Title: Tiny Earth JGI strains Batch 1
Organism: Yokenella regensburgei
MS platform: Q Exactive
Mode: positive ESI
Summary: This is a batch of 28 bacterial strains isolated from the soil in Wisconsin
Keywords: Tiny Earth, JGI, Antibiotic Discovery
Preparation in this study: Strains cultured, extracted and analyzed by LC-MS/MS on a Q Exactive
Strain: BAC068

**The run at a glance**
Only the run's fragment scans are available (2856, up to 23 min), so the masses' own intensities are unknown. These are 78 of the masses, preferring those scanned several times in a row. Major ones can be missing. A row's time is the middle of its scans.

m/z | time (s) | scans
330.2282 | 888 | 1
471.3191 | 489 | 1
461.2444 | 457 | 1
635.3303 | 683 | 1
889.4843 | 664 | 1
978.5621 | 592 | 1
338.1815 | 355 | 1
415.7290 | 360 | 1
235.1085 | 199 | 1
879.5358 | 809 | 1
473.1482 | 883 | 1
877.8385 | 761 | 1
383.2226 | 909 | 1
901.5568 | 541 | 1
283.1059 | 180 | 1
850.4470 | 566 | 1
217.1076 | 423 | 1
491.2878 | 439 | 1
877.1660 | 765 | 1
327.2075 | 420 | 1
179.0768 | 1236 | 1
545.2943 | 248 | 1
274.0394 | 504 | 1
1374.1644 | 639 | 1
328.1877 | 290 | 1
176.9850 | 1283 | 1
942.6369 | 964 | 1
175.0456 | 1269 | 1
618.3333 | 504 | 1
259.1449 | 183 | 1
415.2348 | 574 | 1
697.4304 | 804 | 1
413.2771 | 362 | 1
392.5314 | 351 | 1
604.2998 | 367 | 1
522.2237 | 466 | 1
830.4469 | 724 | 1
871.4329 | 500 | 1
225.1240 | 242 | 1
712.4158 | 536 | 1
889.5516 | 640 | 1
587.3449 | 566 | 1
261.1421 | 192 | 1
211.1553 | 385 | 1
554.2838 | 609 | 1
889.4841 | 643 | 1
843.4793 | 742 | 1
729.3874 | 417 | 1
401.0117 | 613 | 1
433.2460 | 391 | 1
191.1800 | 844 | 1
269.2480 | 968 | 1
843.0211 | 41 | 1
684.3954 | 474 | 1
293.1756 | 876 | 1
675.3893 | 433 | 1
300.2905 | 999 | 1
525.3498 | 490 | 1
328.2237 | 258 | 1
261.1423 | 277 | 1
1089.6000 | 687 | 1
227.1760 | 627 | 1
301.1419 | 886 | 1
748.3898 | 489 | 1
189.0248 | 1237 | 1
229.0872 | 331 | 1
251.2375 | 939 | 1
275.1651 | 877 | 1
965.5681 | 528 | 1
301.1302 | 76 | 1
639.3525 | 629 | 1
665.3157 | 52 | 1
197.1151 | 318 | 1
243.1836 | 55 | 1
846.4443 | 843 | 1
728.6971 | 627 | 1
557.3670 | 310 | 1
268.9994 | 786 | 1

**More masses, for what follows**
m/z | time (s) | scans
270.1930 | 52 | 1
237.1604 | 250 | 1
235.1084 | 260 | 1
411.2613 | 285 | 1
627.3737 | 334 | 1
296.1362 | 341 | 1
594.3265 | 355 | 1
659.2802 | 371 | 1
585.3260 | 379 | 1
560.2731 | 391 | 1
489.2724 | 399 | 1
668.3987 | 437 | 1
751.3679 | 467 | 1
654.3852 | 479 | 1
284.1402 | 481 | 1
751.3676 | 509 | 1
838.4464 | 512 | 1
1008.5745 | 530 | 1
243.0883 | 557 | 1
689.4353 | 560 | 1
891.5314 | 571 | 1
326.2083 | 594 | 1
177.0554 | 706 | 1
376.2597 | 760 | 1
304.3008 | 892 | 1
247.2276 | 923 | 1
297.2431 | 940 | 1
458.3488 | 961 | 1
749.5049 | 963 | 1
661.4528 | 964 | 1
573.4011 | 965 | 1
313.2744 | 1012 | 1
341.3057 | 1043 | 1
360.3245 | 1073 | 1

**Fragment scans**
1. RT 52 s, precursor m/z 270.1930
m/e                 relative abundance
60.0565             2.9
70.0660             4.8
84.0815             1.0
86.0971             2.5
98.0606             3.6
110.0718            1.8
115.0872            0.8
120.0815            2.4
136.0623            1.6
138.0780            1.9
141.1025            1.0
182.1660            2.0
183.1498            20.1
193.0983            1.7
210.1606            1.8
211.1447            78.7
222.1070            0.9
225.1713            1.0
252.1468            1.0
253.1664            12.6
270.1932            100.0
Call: Tentatively cyclo(L-Leu-Arg), CC(C)CC1NC(=O)C(CCCNC(=N)N)NC1=O or a related isomer (C12H23N5O2, [M+H]+). Confidence 0.51.
Structure candidates for C12H23N5O2 [M+H]+, most likely first:
  cyclo(L-Leu-Arg), CC(C)CC1NC(=O)C(CCCNC(=N)N)NC1=O, p=0.21
  CCC(C)C1NC(=O)C(CCCNC(=N)N)NC1=O (in silico), p=0.08
  not listed, p=0.71
Assigned peaks:
  70.0660: C4H8N+
  98.0606: C5H8NO+
  183.1498: C10H19N2O+ (loss of C2H5N3O)
  211.1447: C11H19N2O2+ (loss of CH5N3)
  253.1664: C12H21N4O2+ (loss of NH3)
  270.1932: C12H24N5O2+ (precursor)

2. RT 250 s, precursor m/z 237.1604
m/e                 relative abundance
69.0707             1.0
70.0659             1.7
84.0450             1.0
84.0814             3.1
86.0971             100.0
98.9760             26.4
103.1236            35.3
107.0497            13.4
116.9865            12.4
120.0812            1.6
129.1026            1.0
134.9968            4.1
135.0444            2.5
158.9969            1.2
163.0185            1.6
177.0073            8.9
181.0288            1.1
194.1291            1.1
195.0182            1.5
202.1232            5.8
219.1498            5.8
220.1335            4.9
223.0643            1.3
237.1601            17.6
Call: Tentatively N-(5-aminopentyl)-2-(2-hydroxyphenyl)acetamide, NCCCCCNC(=O)Cc1ccccc1O (C13H20N2O2, [M+H]+). Confidence 0.64. Likely class: Benzene and substituted derivatives.
Structure candidates for C13H20N2O2 [M+H]+, most likely first:
  N-(5-aminopentyl)-2-(2-hydroxyphenyl)acetamide, NCCCCCNC(=O)Cc1ccccc1O, p=0.64
  not listed, p=0.36
Assigned peaks:
  86.0971: C5H12N+
  103.1236: C5H15N2+
  107.0497: C7H7O+
  202.1232: C13H16NO+ (loss of H2O + NH3)
  219.1498: C13H19N2O+ (loss of H2O)
  220.1335: C13H18NO2+ (loss of NH3)
  237.1601: C13H21N2O2+ (precursor)

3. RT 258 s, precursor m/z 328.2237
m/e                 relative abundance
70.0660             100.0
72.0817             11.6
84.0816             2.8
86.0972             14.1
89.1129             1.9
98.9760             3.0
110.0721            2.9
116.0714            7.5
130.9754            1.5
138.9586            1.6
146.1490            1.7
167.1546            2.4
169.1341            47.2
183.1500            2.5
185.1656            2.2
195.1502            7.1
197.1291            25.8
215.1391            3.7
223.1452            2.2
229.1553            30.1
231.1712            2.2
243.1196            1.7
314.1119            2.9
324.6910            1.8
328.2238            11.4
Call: Tentatively Diprotin B, CC(C)CC(NC(=O)C1CCCN1C(=O)C(N)C(C)C)C(=O)O or a related isomer (C16H29N3O4, [M+H]+). Confidence 0.52. Likely class: Carboxylic acids and derivatives.
Structure candidates for C16H29N3O4 [M+H]+, most likely first:
  Diprotin B, CC(C)CC(NC(=O)C1CCCN1C(=O)C(N)C(C)C)C(=O)O, p=0.30
  CCC(C)C(NC(=O)C1CCCN1C(=O)C(N)C(C)C)C(=O)O, p=0.11
  not listed, p=0.59
Assigned peaks:
  70.0660: C4H8N+
  72.0817: C4H10N+
  86.0972: C5H12N+
  116.0714: C5H10NO2+
  169.1341: C9H17N2O+
  195.1502: C11H19N2O+
  197.1291: C10H17N2O2+
  229.1553: C11H21N2O3+ (loss of C5H9NO)
  328.2238: C16H30N3O4+ (precursor)

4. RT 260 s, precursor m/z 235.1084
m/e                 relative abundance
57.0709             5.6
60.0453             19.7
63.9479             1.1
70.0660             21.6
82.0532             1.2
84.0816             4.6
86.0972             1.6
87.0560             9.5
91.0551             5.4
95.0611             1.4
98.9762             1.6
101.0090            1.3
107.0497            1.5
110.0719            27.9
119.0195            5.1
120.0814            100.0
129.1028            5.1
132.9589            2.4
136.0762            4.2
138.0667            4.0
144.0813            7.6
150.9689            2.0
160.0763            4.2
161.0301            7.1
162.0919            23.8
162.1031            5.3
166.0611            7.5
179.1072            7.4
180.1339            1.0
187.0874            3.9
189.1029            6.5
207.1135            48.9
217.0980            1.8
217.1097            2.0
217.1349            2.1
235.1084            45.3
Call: Tentatively CYCLO(-PHE-SER), O=C1NC(Cc2ccccc2)C(=O)NC1CO or a related isomer (C12H14N2O3, [M+H]+). Confidence 0.59.
Assigned peaks:
  57.0709: C4H9+
  60.0453: C2H6NO+
  70.0660: C4H8N+
  84.0816: C5H10N+
  87.0560: C3H7N2O+
  91.0551: C7H7+
  120.0814: C8H10N+
  136.0762: C8H10NO+ (loss of C4H5NO2)
  144.0813: C10H10N+ (loss of C2H5NO3)
  160.0763: C10H10NO+ (loss of C2H5NO2)
  162.0919: C10H12NO+ (loss of C2H3NO2)
  179.1072: C11H15O2+ (loss of CN2O)
  189.1029: C11H13N2O+ (loss of CH2O2)
  207.1135: C11H15N2O2+ (loss of CO)
  235.1084: C12H15N2O3+ (precursor)

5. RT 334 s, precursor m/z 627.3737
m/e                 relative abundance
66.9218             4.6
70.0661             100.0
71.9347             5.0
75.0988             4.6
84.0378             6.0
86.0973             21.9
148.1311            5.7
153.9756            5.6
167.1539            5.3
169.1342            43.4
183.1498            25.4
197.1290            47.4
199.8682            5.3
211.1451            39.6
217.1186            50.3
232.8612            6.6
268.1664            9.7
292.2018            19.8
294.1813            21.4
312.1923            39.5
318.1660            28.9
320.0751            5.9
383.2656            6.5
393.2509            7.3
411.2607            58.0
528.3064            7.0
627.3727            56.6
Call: Tentatively CCC(C)C(NC(=O)C1CCCN1C(=O)C(N)C(C)C)C(=O)NC(C(=O)N1CCCC1C(=O)NC(C(=O)O)C(C)O)C(C)O or a related isomer (C29H50N6O9, [M+H]+). Confidence 0.52.
Structure candidates for C29H50N6O9 [M+H]+, most likely first:
  CCC(C)C(NC(=O)C1CCCN1C(=O)C(N)C(C)C)C(=O)NC(C(=O)N1CCCC1C(=O)NC(C(=O)O)C(C)O)C(C)O, p=0.12
  CC(C)CC(NC(=O)C1CCCN1C(=O)C(N)C(C)C)C(=O)NC(C(=O)N1CCCC1C(=O)NC(C(=O)O)C(C)O)C(C)O (in silico), p=0.03
  not listed, p=0.85
Assigned peaks:
  70.0661: C4H8N+
  86.0973: C5H12N+
  169.1342: C9H17N2O+
  183.1498: C10H19N2O+
  197.1290: C10H17N2O2+
  211.1451: C11H19N2O2+
  217.1186: C9H17N2O4+
  268.1664: C13H22N3O3+
  292.2018: C14H24N6O+•
  294.1813: C13H22N6O2+•
  312.1923: C15H26N3O4+
  318.1660: C11H22N6O5+•
  627.3727: C29H51N6O9+ (precursor)

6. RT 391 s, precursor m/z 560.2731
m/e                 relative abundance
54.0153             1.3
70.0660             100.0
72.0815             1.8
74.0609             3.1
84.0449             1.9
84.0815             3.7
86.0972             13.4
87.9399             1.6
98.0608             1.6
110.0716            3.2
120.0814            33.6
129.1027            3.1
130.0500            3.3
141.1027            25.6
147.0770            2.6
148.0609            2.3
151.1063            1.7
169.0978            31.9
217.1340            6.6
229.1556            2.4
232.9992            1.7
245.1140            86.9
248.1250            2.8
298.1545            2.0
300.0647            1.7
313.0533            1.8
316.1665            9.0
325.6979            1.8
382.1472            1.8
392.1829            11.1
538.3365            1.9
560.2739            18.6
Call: Tentatively CC(N)C(=O)N1CCCC1C(=O)NC(Cc1ccccc1)C(=O)N1CCCC1C(=O)NC(CCC(=O)O)C(=O)O or a related isomer (C27H37N5O8, [M+H]+). Confidence 0.59.
Assigned peaks:
  70.0660: C4H8N+
  86.0972: C5H12N+
  120.0814: C8H10N+
  141.1027: C7H13N2O+
  169.0978: C8H13N2O2+
  217.1340: C13H17N2O+
  245.1140: C10H17N2O5+
  316.1665: C17H22N3O3+
  392.1829: C19H26N3O6+
  560.2739: C27H38N5O8+ (precursor)

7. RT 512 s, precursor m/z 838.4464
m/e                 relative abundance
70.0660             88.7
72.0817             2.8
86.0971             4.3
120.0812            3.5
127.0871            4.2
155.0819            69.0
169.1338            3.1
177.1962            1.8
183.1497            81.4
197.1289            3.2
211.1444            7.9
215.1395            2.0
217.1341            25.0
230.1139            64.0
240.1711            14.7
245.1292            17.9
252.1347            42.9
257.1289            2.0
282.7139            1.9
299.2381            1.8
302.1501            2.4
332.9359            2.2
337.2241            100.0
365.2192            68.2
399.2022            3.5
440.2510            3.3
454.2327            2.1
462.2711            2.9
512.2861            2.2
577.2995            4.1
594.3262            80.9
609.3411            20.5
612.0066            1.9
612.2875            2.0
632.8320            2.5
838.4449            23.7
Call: Tentatively CCC(C)C(NC(=O)C1CCCN1C(=O)CNC(=O)C1CCCN1C(=O)C(Cc1ccccc1)NC(=O)C1CCCN1)C(=O)N1CCCC1C(=O)NC(CC(N)=O)C(=O)O or a related isomer (C41H59N9O10, [M+H]+). Confidence 0.51. Likely class: Peptidomimetics.
Structure candidates for C41H59N9O10 [M+H]+, most likely first:
  CCC(C)C(NC(=O)C1CCCN1C(=O)CNC(=O)C1CCCN1C(=O)C(Cc1ccccc1)NC(=O)C1CCCN1)C(=O)N1CCCC1C(=O)NC(CC(N)=O)C(=O)O, p=0.42
  CC(C)CC(NC(=O)C1CCCN1C(=O)CNC(=O)C1CCCN1C(=O)C(Cc1ccccc1)NC(=O)C1CCCN1)C(=O)N1CCCC1C(=O)NC(CC(N)=O)C(=O)O (in silico), p=0.03
  not listed, p=0.55
Assigned peaks:
  70.0660: C4H8N+
  86.0971: C5H12N+
  127.0871: C6H11N2O+
  155.0819: C7H11N2O2+
  183.1497: C10H19N2O+
  211.1444: C11H19N2O2+
  217.1341: C13H17N2O+
  230.1139: C9H16N3O4+
  240.1711: C12H22N3O2+
  245.1292: C14H17N2O2+
  252.1347: C12H18N3O3+
  577.2995: C27H41N6O8+
  594.3262: C27H44N7O8+
  838.4449: C41H60N9O10+ (precursor)

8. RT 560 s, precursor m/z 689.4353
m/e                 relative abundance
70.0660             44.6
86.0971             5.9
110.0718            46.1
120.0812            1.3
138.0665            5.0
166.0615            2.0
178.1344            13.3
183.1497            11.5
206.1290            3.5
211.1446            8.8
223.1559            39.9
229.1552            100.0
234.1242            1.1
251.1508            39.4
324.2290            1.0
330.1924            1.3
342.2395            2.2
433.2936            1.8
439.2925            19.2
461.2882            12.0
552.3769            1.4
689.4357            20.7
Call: Tentatively CC(C)CC(NC(=O)C1CCCN1C(=O)C(CC(C)C)NC(=O)C1CCCN1C(=O)C(CC(C)C)NC(=O)C(N)Cc1cnc[nH]1)C(=O)O or a related isomer (C34H56N8O7, [M+H]+). Confidence 0.51.
Structure candidates for C34H56N8O7 [M+H]+, most likely first:
  CC(C)CC(NC(=O)C1CCCN1C(=O)C(CC(C)C)NC(=O)C1CCCN1C(=O)C(CC(C)C)NC(=O)C(N)Cc1cnc[nH]1)C(=O)O, p=0.31
  CC(C)CC(N)C(=O)NC(Cc1cnc[nH]1)C(=O)NC(CC(C)C)C(=O)N1CCCC1C(=O)NC(CC(C)C)C(=O)N1CCCC1C(=O)O, p=0.04
  not listed, p=0.65
Assigned peaks:
  70.0660: C4H8N+
  86.0971: C5H12N+
  110.0718: C5H8N3+
  138.0665: C6H8N3O+
  178.1344: C10H16N3+
  183.1497: C10H19N2O+
  211.1446: C11H19N2O2+
  229.1552: C11H21N2O3+
  439.2925: C22H39N4O5+
  461.2882: C23H37N6O4+
  689.4357: C34H57N8O7+ (precursor)

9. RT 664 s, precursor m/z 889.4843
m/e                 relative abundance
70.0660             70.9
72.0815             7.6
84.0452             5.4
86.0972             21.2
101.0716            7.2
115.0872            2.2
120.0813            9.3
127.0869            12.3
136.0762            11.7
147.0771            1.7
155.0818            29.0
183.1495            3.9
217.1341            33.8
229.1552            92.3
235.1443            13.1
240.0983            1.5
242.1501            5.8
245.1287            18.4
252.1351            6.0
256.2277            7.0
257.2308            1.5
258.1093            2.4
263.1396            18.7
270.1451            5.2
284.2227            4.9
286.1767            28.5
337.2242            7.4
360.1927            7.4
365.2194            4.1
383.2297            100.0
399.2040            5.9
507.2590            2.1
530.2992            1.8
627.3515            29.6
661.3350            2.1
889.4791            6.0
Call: Tentatively CCC(C)C(NC(=O)C1CCCN1C(=O)CNC(=O)C1CCCN1C(=O)C(Cc1ccccc1)NC(=O)C1CCCN1C(=O)C(Cc1ccc(O)cc1)NC(=O)C(N)C(C)C)C(=O)O or a related isomer (C46H64N8O10, [M+H]+). Confidence 0.52. Likely class: Carboxylic acids and derivatives.
Structure candidates for C46H64N8O10 [M+H]+, most likely first:
  CCC(C)C(NC(=O)C1CCCN1C(=O)CNC(=O)C1CCCN1C(=O)C(Cc1ccccc1)NC(=O)C1CCCN1C(=O)C(Cc1ccc(O)cc1)NC(=O)C(N)C(C)C)C(=O)O, p=0.23
  CCC(C)C(NC(=O)C1CCCN1C(=O)CNC(=O)C1CCCN1C(=O)C(Cc1ccccc1)NC(=O)C1CCCN1C(=O)C(NC(=O)C(N)Cc1ccc(O)cc1)C(C)C)C(=O)O (in silico), p=0.03
  not listed, p=0.74
Assigned peaks:
  70.0660: C4H8N+
  72.0815: C4H10N+
  84.0452: C4H6NO+
  86.0972: C5H12N+
  101.0716: C4H9N2O+
  120.0813: C8H10N+
  127.0869: C6H11N2O+
  136.0762: C8H10NO+
  155.0818: C7H11N2O2+
  217.1341: C13H17N2O+
  229.1552: C11H21N2O3+
  235.1443: C13H19N2O2+
  242.1501: C11H20N3O3+
  245.1287: C14H17N2O2+
  252.1351: C12H18N3O3+
  256.2277: C15H30NO2+
  263.1396: C14H19N2O3+
  270.1451: C12H20N3O4+
  284.2227: C16H30NO3+
  286.1767: C13H24N3O4+
  360.1927: C19H26N3O4+
  627.3515: C32H47N6O7+
  889.4791: C46H65N8O10+ (precursor)

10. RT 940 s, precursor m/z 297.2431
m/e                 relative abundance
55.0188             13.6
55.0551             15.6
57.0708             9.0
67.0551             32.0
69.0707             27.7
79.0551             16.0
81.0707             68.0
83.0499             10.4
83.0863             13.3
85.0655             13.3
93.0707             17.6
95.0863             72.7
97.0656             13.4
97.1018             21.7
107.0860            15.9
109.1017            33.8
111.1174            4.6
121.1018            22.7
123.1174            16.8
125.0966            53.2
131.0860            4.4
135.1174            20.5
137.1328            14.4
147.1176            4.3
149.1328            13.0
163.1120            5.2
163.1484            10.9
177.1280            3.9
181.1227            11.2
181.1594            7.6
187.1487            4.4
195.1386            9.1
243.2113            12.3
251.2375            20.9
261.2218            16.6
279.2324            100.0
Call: Tentatively the lipid FA 18:2;O (C18H32O3, [M+H]+). Confidence 0.53.
Assigned peaks:
  55.0188: C3H3O+
  55.0551: C4H7+
  57.0708: C4H9+
  67.0551: C5H7+
  69.0707: C5H9+
  79.0551: C6H7+
  81.0707: C6H9+
  83.0499: C5H7O+
  83.0863: C6H11+
  85.0655: C5H9O+
  93.0707: C7H9+
  95.0863: C7H11+
  97.0656: C6H9O+
  97.1018: C7H13+
  107.0860: C8H11+
  109.1017: C8H13+
  111.1174: C8H15+
  121.1018: C9H13+
  123.1174: C9H15+
  125.0966: C8H13O+
  131.0860: C10H11+
  135.1174: C10H15+
  137.1328: C10H17+
  147.1176: C11H15+
  149.1328: C11H17+
  163.1120: C11H15O+
  163.1484: C12H19+
  181.1227: C11H17O2+
  181.1594: C12H21O+
  195.1386: C12H19O2+
  243.2113: C18H27+ (loss of 3 H2O)
  251.2375: C17H31O+ (loss of CH2O2)
  261.2218: C18H29O+ (loss of 2 H2O)
  279.2324: C18H31O2+ (loss of H2O)

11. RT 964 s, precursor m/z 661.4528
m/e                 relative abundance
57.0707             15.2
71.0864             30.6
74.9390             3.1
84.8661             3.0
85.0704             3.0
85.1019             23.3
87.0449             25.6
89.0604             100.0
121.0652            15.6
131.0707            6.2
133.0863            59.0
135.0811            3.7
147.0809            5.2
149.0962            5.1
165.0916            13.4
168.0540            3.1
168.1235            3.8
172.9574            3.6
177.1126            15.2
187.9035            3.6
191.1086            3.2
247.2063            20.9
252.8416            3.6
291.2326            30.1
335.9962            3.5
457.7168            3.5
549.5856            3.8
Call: Tentatively CCCCCCCCCc1ccc(OCCOCCOCCOCCOCCOCCOCCOCCOCCOCCO)cc1 or a related isomer (C35H64O11, [M+H]+). Confidence 0.52. Likely class: Phenol ethers.
Structure candidates for C35H64O11 [M+H]+, most likely first:
  CCCCCCCCCc1ccc(OCCOCCOCCOCCOCCOCCOCCOCCOCCOCCO)cc1, p=0.33
  CC(C)CC(C)CC(C)c1ccc(OCCOCCOCCOCCOCCOCCOCCOCCOCCOCCO)cc1, p=0.08
  CC(C)C(C)CC(C)(C)c1ccc(OCCOCCOCCOCCOCCOCCOCCOCCOCCOCCO)cc1, p=0.06
  CCCCCCC(C)(C)c1ccc(OCCOCCOCCOCCOCCOCCOCCOCCOCCOCCO)cc1, p=0.04
  CCCCCCCCCc1ccccc1OCCOCCOCCOCCOCCOCCOCCOCCOCCOCCO, p=0.03
  not listed, p=0.46
Assigned peaks:
  57.0707: C4H9+
  71.0864: C5H11+
  85.1019: C6H13+
  87.0449: C4H7O2+
  89.0604: C4H9O2+
  121.0652: C8H9O+
  131.0707: C6H11O3+
  133.0863: C6H13O3+
  147.0809: C10H11O+
  149.0962: C10H13O+
  165.0916: C10H13O2+
  177.1126: C8H17O4+
  247.2063: C17H27O+
  291.2326: C19H31O2+

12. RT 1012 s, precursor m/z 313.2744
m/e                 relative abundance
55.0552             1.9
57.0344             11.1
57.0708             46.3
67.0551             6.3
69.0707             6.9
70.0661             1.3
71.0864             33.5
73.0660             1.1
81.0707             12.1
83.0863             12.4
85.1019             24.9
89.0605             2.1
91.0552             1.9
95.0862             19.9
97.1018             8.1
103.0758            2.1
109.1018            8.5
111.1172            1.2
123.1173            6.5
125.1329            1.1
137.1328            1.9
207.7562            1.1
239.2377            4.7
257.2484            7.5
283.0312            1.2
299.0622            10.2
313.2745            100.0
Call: Likely the lipid MG 16:0 (C19H38O4, [M+H-H2O]+). Confidence 0.84.
Assigned peaks:
  55.0552: C4H7+
  57.0344: C3H5O+
  57.0708: C4H9+
  67.0551: C5H7+
  69.0707: C5H9+
  71.0864: C5H11+
  81.0707: C6H9+
  83.0863: C6H11+
  85.1019: C6H13+
  91.0552: C7H7+
  95.0862: C7H11+
  97.1018: C7H13+
  103.0758: C5H11O2+
  109.1018: C8H13+
  123.1173: C9H15+
  137.1328: C10H17+
  239.2377: C16H31O+ (loss of C3H6O2)
  257.2484: C16H33O2+ (loss of C3H4O)
  313.2745: C19H37O3+ (precursor)

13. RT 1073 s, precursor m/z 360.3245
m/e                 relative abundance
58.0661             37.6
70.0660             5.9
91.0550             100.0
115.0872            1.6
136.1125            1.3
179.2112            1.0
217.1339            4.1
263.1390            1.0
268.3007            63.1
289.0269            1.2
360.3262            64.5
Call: Tentatively the lipid FA 22:1 amide (C22H43NO, [M+Na]+). Another ion of the same compound would help confirm this. Confidence 0.91.
Assigned peaks:
  58.0661: C3H8N+
  70.0660: C4H8N+
  91.0550: C7H7+
  268.3007: C18H38N+ (loss of C4H5NaO)
  360.3262: C22H43NNaO+ (precursor)

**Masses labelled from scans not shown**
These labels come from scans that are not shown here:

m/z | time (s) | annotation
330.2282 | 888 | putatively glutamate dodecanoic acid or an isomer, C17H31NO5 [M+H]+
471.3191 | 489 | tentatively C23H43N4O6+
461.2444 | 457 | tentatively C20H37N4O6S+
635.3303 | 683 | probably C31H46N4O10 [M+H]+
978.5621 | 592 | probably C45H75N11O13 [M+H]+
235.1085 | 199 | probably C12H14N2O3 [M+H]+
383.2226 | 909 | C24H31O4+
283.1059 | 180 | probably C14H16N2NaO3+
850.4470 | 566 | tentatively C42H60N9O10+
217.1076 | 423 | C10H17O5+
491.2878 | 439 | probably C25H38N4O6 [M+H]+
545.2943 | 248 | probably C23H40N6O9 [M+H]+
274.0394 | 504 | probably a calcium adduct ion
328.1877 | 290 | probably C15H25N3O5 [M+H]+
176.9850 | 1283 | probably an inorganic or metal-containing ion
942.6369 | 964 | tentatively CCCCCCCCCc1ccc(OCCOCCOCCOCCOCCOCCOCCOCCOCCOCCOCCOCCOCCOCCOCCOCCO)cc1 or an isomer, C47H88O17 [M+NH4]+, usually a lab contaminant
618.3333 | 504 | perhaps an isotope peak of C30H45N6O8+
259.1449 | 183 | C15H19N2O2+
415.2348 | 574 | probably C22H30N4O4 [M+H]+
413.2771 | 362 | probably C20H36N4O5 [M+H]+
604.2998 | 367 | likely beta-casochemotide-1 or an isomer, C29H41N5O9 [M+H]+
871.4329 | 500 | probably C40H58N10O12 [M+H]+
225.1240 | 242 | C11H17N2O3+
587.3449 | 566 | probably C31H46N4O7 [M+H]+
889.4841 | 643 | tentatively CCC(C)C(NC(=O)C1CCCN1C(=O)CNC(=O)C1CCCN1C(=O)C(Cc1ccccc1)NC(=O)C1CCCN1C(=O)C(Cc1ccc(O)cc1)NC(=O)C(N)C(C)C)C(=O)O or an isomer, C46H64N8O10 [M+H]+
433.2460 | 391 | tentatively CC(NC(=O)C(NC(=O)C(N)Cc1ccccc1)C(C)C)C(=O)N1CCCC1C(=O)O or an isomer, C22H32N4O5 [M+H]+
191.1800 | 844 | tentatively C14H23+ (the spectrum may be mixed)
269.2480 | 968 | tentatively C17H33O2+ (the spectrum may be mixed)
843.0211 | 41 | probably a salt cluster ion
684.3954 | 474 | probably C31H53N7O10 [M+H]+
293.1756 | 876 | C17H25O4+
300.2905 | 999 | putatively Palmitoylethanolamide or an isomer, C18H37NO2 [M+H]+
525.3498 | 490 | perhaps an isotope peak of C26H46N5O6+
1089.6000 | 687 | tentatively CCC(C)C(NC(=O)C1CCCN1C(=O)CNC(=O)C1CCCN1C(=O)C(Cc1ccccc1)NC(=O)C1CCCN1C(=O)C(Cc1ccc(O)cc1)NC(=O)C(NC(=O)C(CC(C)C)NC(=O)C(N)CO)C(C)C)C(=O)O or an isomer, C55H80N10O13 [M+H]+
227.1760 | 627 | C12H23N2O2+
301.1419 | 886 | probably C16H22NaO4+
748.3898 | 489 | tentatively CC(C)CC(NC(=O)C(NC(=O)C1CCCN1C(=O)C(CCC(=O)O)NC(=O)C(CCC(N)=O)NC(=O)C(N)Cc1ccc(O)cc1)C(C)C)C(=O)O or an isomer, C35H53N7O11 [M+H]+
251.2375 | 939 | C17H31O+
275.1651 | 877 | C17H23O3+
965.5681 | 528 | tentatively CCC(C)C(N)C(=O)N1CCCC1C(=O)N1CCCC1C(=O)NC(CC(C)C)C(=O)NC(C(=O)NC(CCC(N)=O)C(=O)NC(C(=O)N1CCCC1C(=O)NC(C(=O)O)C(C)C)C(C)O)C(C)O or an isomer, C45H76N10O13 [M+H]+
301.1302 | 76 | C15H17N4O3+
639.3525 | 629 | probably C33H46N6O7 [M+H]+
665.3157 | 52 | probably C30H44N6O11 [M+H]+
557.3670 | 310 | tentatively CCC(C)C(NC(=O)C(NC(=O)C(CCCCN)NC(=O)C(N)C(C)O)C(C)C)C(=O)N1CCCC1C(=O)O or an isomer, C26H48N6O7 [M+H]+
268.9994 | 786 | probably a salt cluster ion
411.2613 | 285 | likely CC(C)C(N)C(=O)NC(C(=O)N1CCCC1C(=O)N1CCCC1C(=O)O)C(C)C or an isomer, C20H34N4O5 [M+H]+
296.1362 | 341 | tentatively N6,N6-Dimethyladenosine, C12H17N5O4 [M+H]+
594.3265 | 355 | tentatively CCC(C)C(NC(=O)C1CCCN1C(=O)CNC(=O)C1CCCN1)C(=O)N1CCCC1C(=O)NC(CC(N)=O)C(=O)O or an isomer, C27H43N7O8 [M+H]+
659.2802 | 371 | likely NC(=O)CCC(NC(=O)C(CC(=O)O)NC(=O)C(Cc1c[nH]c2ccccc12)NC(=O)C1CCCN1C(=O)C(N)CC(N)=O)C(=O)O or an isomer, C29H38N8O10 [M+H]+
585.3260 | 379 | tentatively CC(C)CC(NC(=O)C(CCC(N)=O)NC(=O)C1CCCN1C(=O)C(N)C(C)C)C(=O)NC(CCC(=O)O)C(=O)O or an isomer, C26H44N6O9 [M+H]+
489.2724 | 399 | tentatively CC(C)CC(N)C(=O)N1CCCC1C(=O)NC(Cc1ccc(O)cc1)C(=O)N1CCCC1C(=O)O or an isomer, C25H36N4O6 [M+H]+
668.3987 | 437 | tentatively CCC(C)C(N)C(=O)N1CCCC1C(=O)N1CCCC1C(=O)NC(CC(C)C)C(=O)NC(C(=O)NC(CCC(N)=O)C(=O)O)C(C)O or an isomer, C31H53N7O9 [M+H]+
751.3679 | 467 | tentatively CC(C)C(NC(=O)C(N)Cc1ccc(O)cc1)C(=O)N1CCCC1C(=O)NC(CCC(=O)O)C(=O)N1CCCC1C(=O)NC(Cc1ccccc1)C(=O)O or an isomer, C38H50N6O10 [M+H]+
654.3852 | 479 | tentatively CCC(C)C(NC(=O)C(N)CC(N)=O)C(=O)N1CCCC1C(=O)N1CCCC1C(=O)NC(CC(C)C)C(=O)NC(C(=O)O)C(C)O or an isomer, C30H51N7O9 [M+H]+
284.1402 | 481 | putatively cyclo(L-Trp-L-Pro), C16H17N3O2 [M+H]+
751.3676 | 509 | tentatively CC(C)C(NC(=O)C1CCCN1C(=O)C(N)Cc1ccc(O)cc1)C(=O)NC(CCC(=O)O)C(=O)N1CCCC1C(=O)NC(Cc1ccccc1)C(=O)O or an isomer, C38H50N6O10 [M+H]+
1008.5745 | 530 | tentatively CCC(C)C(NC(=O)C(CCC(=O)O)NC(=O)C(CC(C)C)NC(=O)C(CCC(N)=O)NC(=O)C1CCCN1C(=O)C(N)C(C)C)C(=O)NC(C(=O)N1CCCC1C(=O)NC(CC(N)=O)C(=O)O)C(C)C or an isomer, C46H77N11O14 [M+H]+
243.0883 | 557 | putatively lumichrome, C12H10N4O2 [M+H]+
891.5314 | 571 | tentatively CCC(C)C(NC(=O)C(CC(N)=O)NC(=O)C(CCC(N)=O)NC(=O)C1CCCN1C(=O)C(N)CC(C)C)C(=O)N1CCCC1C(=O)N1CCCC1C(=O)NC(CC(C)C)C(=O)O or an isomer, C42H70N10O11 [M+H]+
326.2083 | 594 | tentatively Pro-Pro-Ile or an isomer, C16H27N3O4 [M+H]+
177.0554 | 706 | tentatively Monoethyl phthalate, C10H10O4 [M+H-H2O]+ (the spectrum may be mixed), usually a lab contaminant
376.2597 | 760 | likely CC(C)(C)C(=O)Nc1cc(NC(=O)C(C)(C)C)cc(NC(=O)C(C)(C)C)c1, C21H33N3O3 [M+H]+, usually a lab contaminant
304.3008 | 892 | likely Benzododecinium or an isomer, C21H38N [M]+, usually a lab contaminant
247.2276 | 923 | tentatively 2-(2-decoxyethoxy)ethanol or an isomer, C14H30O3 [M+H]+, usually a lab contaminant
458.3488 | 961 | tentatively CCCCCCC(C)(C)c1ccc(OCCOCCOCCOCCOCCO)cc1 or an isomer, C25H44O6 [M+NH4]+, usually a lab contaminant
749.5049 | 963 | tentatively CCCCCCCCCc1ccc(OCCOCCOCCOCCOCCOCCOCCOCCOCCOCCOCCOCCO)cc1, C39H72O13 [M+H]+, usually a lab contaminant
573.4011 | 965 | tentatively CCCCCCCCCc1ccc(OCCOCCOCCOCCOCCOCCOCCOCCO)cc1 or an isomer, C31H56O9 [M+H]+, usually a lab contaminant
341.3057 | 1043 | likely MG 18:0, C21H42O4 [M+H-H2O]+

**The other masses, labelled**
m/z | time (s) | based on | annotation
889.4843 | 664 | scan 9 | tentatively CCC(C)C(NC(=O)C1CCCN1C(=O)CNC(=O)C1CCCN1C(=O)C(Cc1ccccc1)NC(=O)C1CCCN1C(=O)C(Cc1ccc(O)cc1)NC(=O)C(N)C(C)C)C(=O)O or an isomer, C46H64N8O10 [M+H]+
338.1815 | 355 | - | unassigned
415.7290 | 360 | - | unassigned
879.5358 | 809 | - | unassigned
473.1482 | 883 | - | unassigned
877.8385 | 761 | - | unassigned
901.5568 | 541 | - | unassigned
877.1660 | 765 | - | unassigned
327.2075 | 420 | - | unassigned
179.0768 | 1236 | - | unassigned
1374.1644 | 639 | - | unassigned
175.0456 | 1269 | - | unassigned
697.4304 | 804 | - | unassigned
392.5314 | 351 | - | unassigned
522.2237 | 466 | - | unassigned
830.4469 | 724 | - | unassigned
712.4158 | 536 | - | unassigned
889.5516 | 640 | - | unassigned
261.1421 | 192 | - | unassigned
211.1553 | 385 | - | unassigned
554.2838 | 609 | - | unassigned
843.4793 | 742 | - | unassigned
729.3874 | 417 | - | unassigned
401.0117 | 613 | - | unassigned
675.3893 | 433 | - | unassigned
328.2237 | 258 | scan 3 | tentatively Diprotin B or an isomer, C16H29N3O4 [M+H]+
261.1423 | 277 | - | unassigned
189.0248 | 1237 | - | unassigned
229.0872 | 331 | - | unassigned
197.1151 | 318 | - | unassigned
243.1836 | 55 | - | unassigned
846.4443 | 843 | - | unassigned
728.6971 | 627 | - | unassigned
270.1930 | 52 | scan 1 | tentatively cyclo(L-Leu-Arg) or an isomer, C12H23N5O2 [M+H]+
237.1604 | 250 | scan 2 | tentatively N-(5-aminopentyl)-2-(2-hydroxyphenyl)acetamide, C13H20N2O2 [M+H]+
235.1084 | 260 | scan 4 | tentatively CYCLO(-PHE-SER) or an isomer, C12H14N2O3 [M+H]+
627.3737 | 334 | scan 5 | tentatively CCC(C)C(NC(=O)C1CCCN1C(=O)C(N)C(C)C)C(=O)NC(C(=O)N1CCCC1C(=O)NC(C(=O)O)C(C)O)C(C)O or an isomer, C29H50N6O9 [M+H]+
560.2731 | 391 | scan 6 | tentatively CC(N)C(=O)N1CCCC1C(=O)NC(Cc1ccccc1)C(=O)N1CCCC1C(=O)NC(CCC(=O)O)C(=O)O or an isomer, C27H37N5O8 [M+H]+
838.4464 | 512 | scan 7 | tentatively CCC(C)C(NC(=O)C1CCCN1C(=O)CNC(=O)C1CCCN1C(=O)C(Cc1ccccc1)NC(=O)C1CCCN1)C(=O)N1CCCC1C(=O)NC(CC(N)=O)C(=O)O or an isomer, C41H59N9O10 [M+H]+
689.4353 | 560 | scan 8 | tentatively CC(C)CC(NC(=O)C1CCCN1C(=O)C(CC(C)C)NC(=O)C1CCCN1C(=O)C(CC(C)C)NC(=O)C(N)Cc1cnc[nH]1)C(=O)O or an isomer, C34H56N8O7 [M+H]+
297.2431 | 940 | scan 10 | tentatively FA 18:2;O, C18H32O3 [M+H]+
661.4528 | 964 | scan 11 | tentatively CCCCCCCCCc1ccc(OCCOCCOCCOCCOCCOCCOCCOCCOCCOCCO)cc1 or an isomer, C35H64O11 [M+H]+, usually a lab contaminant
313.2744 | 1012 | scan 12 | likely MG 16:0, C19H38O4 [M+H-H2O]+
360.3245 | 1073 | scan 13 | tentatively FA 22:1 amide, C22H43NO [M+Na]+, usually a lab contaminant

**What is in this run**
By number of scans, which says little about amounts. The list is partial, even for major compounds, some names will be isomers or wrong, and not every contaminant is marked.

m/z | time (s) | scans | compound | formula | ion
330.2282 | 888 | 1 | putatively glutamate dodecanoic acid or an isomer | C17H31NO5 | [M+H]+
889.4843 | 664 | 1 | tentatively CCC(C)C(NC(=O)C1CCCN1C(=O)CNC(=O)C1CCCN1C(=O)C(Cc1ccccc1)NC(=O)C1CCCN1C(=O)C(Cc1ccc(O)cc1)NC(=O)C(N)C(C)C)C(=O)O or an isomer | C46H64N8O10 | [M+H]+
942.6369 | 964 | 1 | tentatively CCCCCCCCCc1ccc(OCCOCCOCCOCCOCCOCCOCCOCCOCCOCCOCCOCCOCCOCCOCCOCCO)cc1 or an isomer, usually a lab contaminant | C47H88O17 | [M+NH4]+
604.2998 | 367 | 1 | likely beta-casochemotide-1 or an isomer | C29H41N5O9 | [M+H]+
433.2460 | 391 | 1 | tentatively CC(NC(=O)C(NC(=O)C(N)Cc1ccccc1)C(C)C)C(=O)N1CCCC1C(=O)O or an isomer | C22H32N4O5 | [M+H]+
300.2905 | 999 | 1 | putatively Palmitoylethanolamide or an isomer | C18H37NO2 | [M+H]+
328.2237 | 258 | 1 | tentatively Diprotin B or an isomer | C16H29N3O4 | [M+H]+
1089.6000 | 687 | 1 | tentatively CCC(C)C(NC(=O)C1CCCN1C(=O)CNC(=O)C1CCCN1C(=O)C(Cc1ccccc1)NC(=O)C1CCCN1C(=O)C(Cc1ccc(O)cc1)NC(=O)C(NC(=O)C(CC(C)C)NC(=O)C(N)CO)C(C)C)C(=O)O or an isomer | C55H80N10O13 | [M+H]+
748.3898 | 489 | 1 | tentatively CC(C)CC(NC(=O)C(NC(=O)C1CCCN1C(=O)C(CCC(=O)O)NC(=O)C(CCC(N)=O)NC(=O)C(N)Cc1ccc(O)cc1)C(C)C)C(=O)O or an isomer | C35H53N7O11 | [M+H]+
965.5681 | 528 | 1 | tentatively CCC(C)C(N)C(=O)N1CCCC1C(=O)N1CCCC1C(=O)NC(CC(C)C)C(=O)NC(C(=O)NC(CCC(N)=O)C(=O)NC(C(=O)N1CCCC1C(=O)NC(C(=O)O)C(C)C)C(C)O)C(C)O or an isomer | C45H76N10O13 | [M+H]+
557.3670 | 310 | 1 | tentatively CCC(C)C(NC(=O)C(NC(=O)C(CCCCN)NC(=O)C(N)C(C)O)C(C)C)C(=O)N1CCCC1C(=O)O or an isomer | C26H48N6O7 | [M+H]+
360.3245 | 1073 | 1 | tentatively FA 22:1 amide, usually a lab contaminant | C22H43NO | [M+Na]+
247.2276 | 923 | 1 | tentatively 2-(2-decoxyethoxy)ethanol or an isomer, usually a lab contaminant | C14H30O3 | [M+H]+
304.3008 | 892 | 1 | likely Benzododecinium or an isomer, usually a lab contaminant | C21H38N | [M]+
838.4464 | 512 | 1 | tentatively CCC(C)C(NC(=O)C1CCCN1C(=O)CNC(=O)C1CCCN1C(=O)C(Cc1ccccc1)NC(=O)C1CCCN1)C(=O)N1CCCC1C(=O)NC(CC(N)=O)C(=O)O or an isomer | C41H59N9O10 | [M+H]+
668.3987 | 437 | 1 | tentatively CCC(C)C(N)C(=O)N1CCCC1C(=O)N1CCCC1C(=O)NC(CC(C)C)C(=O)NC(C(=O)NC(CCC(N)=O)C(=O)O)C(C)O or an isomer | C31H53N7O9 | [M+H]+
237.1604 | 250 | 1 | tentatively N-(5-aminopentyl)-2-(2-hydroxyphenyl)acetamide | C13H20N2O2 | [M+H]+
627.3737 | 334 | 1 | tentatively CCC(C)C(NC(=O)C1CCCN1C(=O)C(N)C(C)C)C(=O)NC(C(=O)N1CCCC1C(=O)NC(C(=O)O)C(C)O)C(C)O or an isomer | C29H50N6O9 | [M+H]+
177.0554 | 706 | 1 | tentatively Monoethyl phthalate (the spectrum may be mixed), usually a lab contaminant | C10H10O4 | [M+H-H2O]+
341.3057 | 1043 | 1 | likely MG 18:0 | C21H42O4 | [M+H-H2O]+
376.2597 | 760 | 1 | likely CC(C)(C)C(=O)Nc1cc(NC(=O)C(C)(C)C)cc(NC(=O)C(C)(C)C)c1, usually a lab contaminant | C21H33N3O3 | [M+H]+
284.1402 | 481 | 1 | putatively cyclo(L-Trp-L-Pro) | C16H17N3O2 | [M+H]+
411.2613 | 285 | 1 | likely CC(C)C(N)C(=O)NC(C(=O)N1CCCC1C(=O)N1CCCC1C(=O)O)C(C)C or an isomer | C20H34N4O5 | [M+H]+
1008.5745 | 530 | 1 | tentatively CCC(C)C(NC(=O)C(CCC(=O)O)NC(=O)C(CC(C)C)NC(=O)C(CCC(N)=O)NC(=O)C1CCCN1C(=O)C(N)C(C)C)C(=O)NC(C(=O)N1CCCC1C(=O)NC(CC(N)=O)C(=O)O)C(C)C or an isomer | C46H77N11O14 | [M+H]+
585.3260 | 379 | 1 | tentatively CC(C)CC(NC(=O)C(CCC(N)=O)NC(=O)C1CCCN1C(=O)C(N)C(C)C)C(=O)NC(CCC(=O)O)C(=O)O or an isomer | C26H44N6O9 | [M+H]+
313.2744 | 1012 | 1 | likely MG 16:0 | C19H38O4 | [M+H-H2O]+
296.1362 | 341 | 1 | tentatively N6,N6-Dimethyladenosine | C12H17N5O4 | [M+H]+
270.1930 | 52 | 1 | tentatively cyclo(L-Leu-Arg) or an isomer | C12H23N5O2 | [M+H]+
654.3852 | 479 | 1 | tentatively CCC(C)C(NC(=O)C(N)CC(N)=O)C(=O)N1CCCC1C(=O)N1CCCC1C(=O)NC(CC(C)C)C(=O)NC(C(=O)O)C(C)O or an isomer | C30H51N7O9 | [M+H]+
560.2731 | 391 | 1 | tentatively CC(N)C(=O)N1CCCC1C(=O)NC(Cc1ccccc1)C(=O)N1CCCC1C(=O)NC(CCC(=O)O)C(=O)O or an isomer | C27H37N5O8 | [M+H]+
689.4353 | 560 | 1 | tentatively CC(C)CC(NC(=O)C1CCCN1C(=O)C(CC(C)C)NC(=O)C1CCCN1C(=O)C(CC(C)C)NC(=O)C(N)Cc1cnc[nH]1)C(=O)O or an isomer | C34H56N8O7 | [M+H]+
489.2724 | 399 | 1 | tentatively CC(C)CC(N)C(=O)N1CCCC1C(=O)NC(Cc1ccc(O)cc1)C(=O)N1CCCC1C(=O)O or an isomer | C25H36N4O6 | [M+H]+
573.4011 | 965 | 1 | tentatively CCCCCCCCCc1ccc(OCCOCCOCCOCCOCCOCCOCCOCCO)cc1 or an isomer, usually a lab contaminant | C31H56O9 | [M+H]+
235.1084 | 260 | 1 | tentatively CYCLO(-PHE-SER) or an isomer | C12H14N2O3 | [M+H]+
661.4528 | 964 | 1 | tentatively CCCCCCCCCc1ccc(OCCOCCOCCOCCOCCOCCOCCOCCOCCOCCO)cc1 or an isomer, usually a lab contaminant | C35H64O11 | [M+H]+
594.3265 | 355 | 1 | tentatively CCC(C)C(NC(=O)C1CCCN1C(=O)CNC(=O)C1CCCN1)C(=O)N1CCCC1C(=O)NC(CC(N)=O)C(=O)O or an isomer | C27H43N7O8 | [M+H]+
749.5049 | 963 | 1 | tentatively CCCCCCCCCc1ccc(OCCOCCOCCOCCOCCOCCOCCOCCOCCOCCOCCOCCO)cc1, usually a lab contaminant | C39H72O13 | [M+H]+
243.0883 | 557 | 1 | putatively lumichrome | C12H10N4O2 | [M+H]+
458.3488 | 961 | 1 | tentatively CCCCCCC(C)(C)c1ccc(OCCOCCOCCOCCOCCO)cc1 or an isomer, usually a lab contaminant | C25H44O6 | [M+NH4]+
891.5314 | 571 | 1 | tentatively CCC(C)C(NC(=O)C(CC(N)=O)NC(=O)C(CCC(N)=O)NC(=O)C1CCCN1C(=O)C(N)CC(C)C)C(=O)N1CCCC1C(=O)N1CCCC1C(=O)NC(CC(C)C)C(=O)O or an isomer | C42H70N10O11 | [M+H]+
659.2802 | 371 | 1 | likely NC(=O)CCC(NC(=O)C(CC(=O)O)NC(=O)C(Cc1c[nH]c2ccccc12)NC(=O)C1CCCN1C(=O)C(N)CC(N)=O)C(=O)O or an isomer | C29H38N8O10 | [M+H]+
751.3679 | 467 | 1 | tentatively CC(C)C(NC(=O)C(N)Cc1ccc(O)cc1)C(=O)N1CCCC1C(=O)NC(CCC(=O)O)C(=O)N1CCCC1C(=O)NC(Cc1ccccc1)C(=O)O or an isomer | C38H50N6O10 | [M+H]+
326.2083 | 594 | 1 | tentatively Pro-Pro-Ile or an isomer | C16H27N3O4 | [M+H]+
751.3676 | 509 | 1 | tentatively CC(C)C(NC(=O)C1CCCN1C(=O)C(N)Cc1ccc(O)cc1)C(=O)NC(CCC(=O)O)C(=O)N1CCCC1C(=O)NC(Cc1ccccc1)C(=O)O or an isomer | C38H50N6O10 | [M+H]+
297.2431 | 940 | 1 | tentatively FA 18:2;O | C18H32O3 | [M+H]+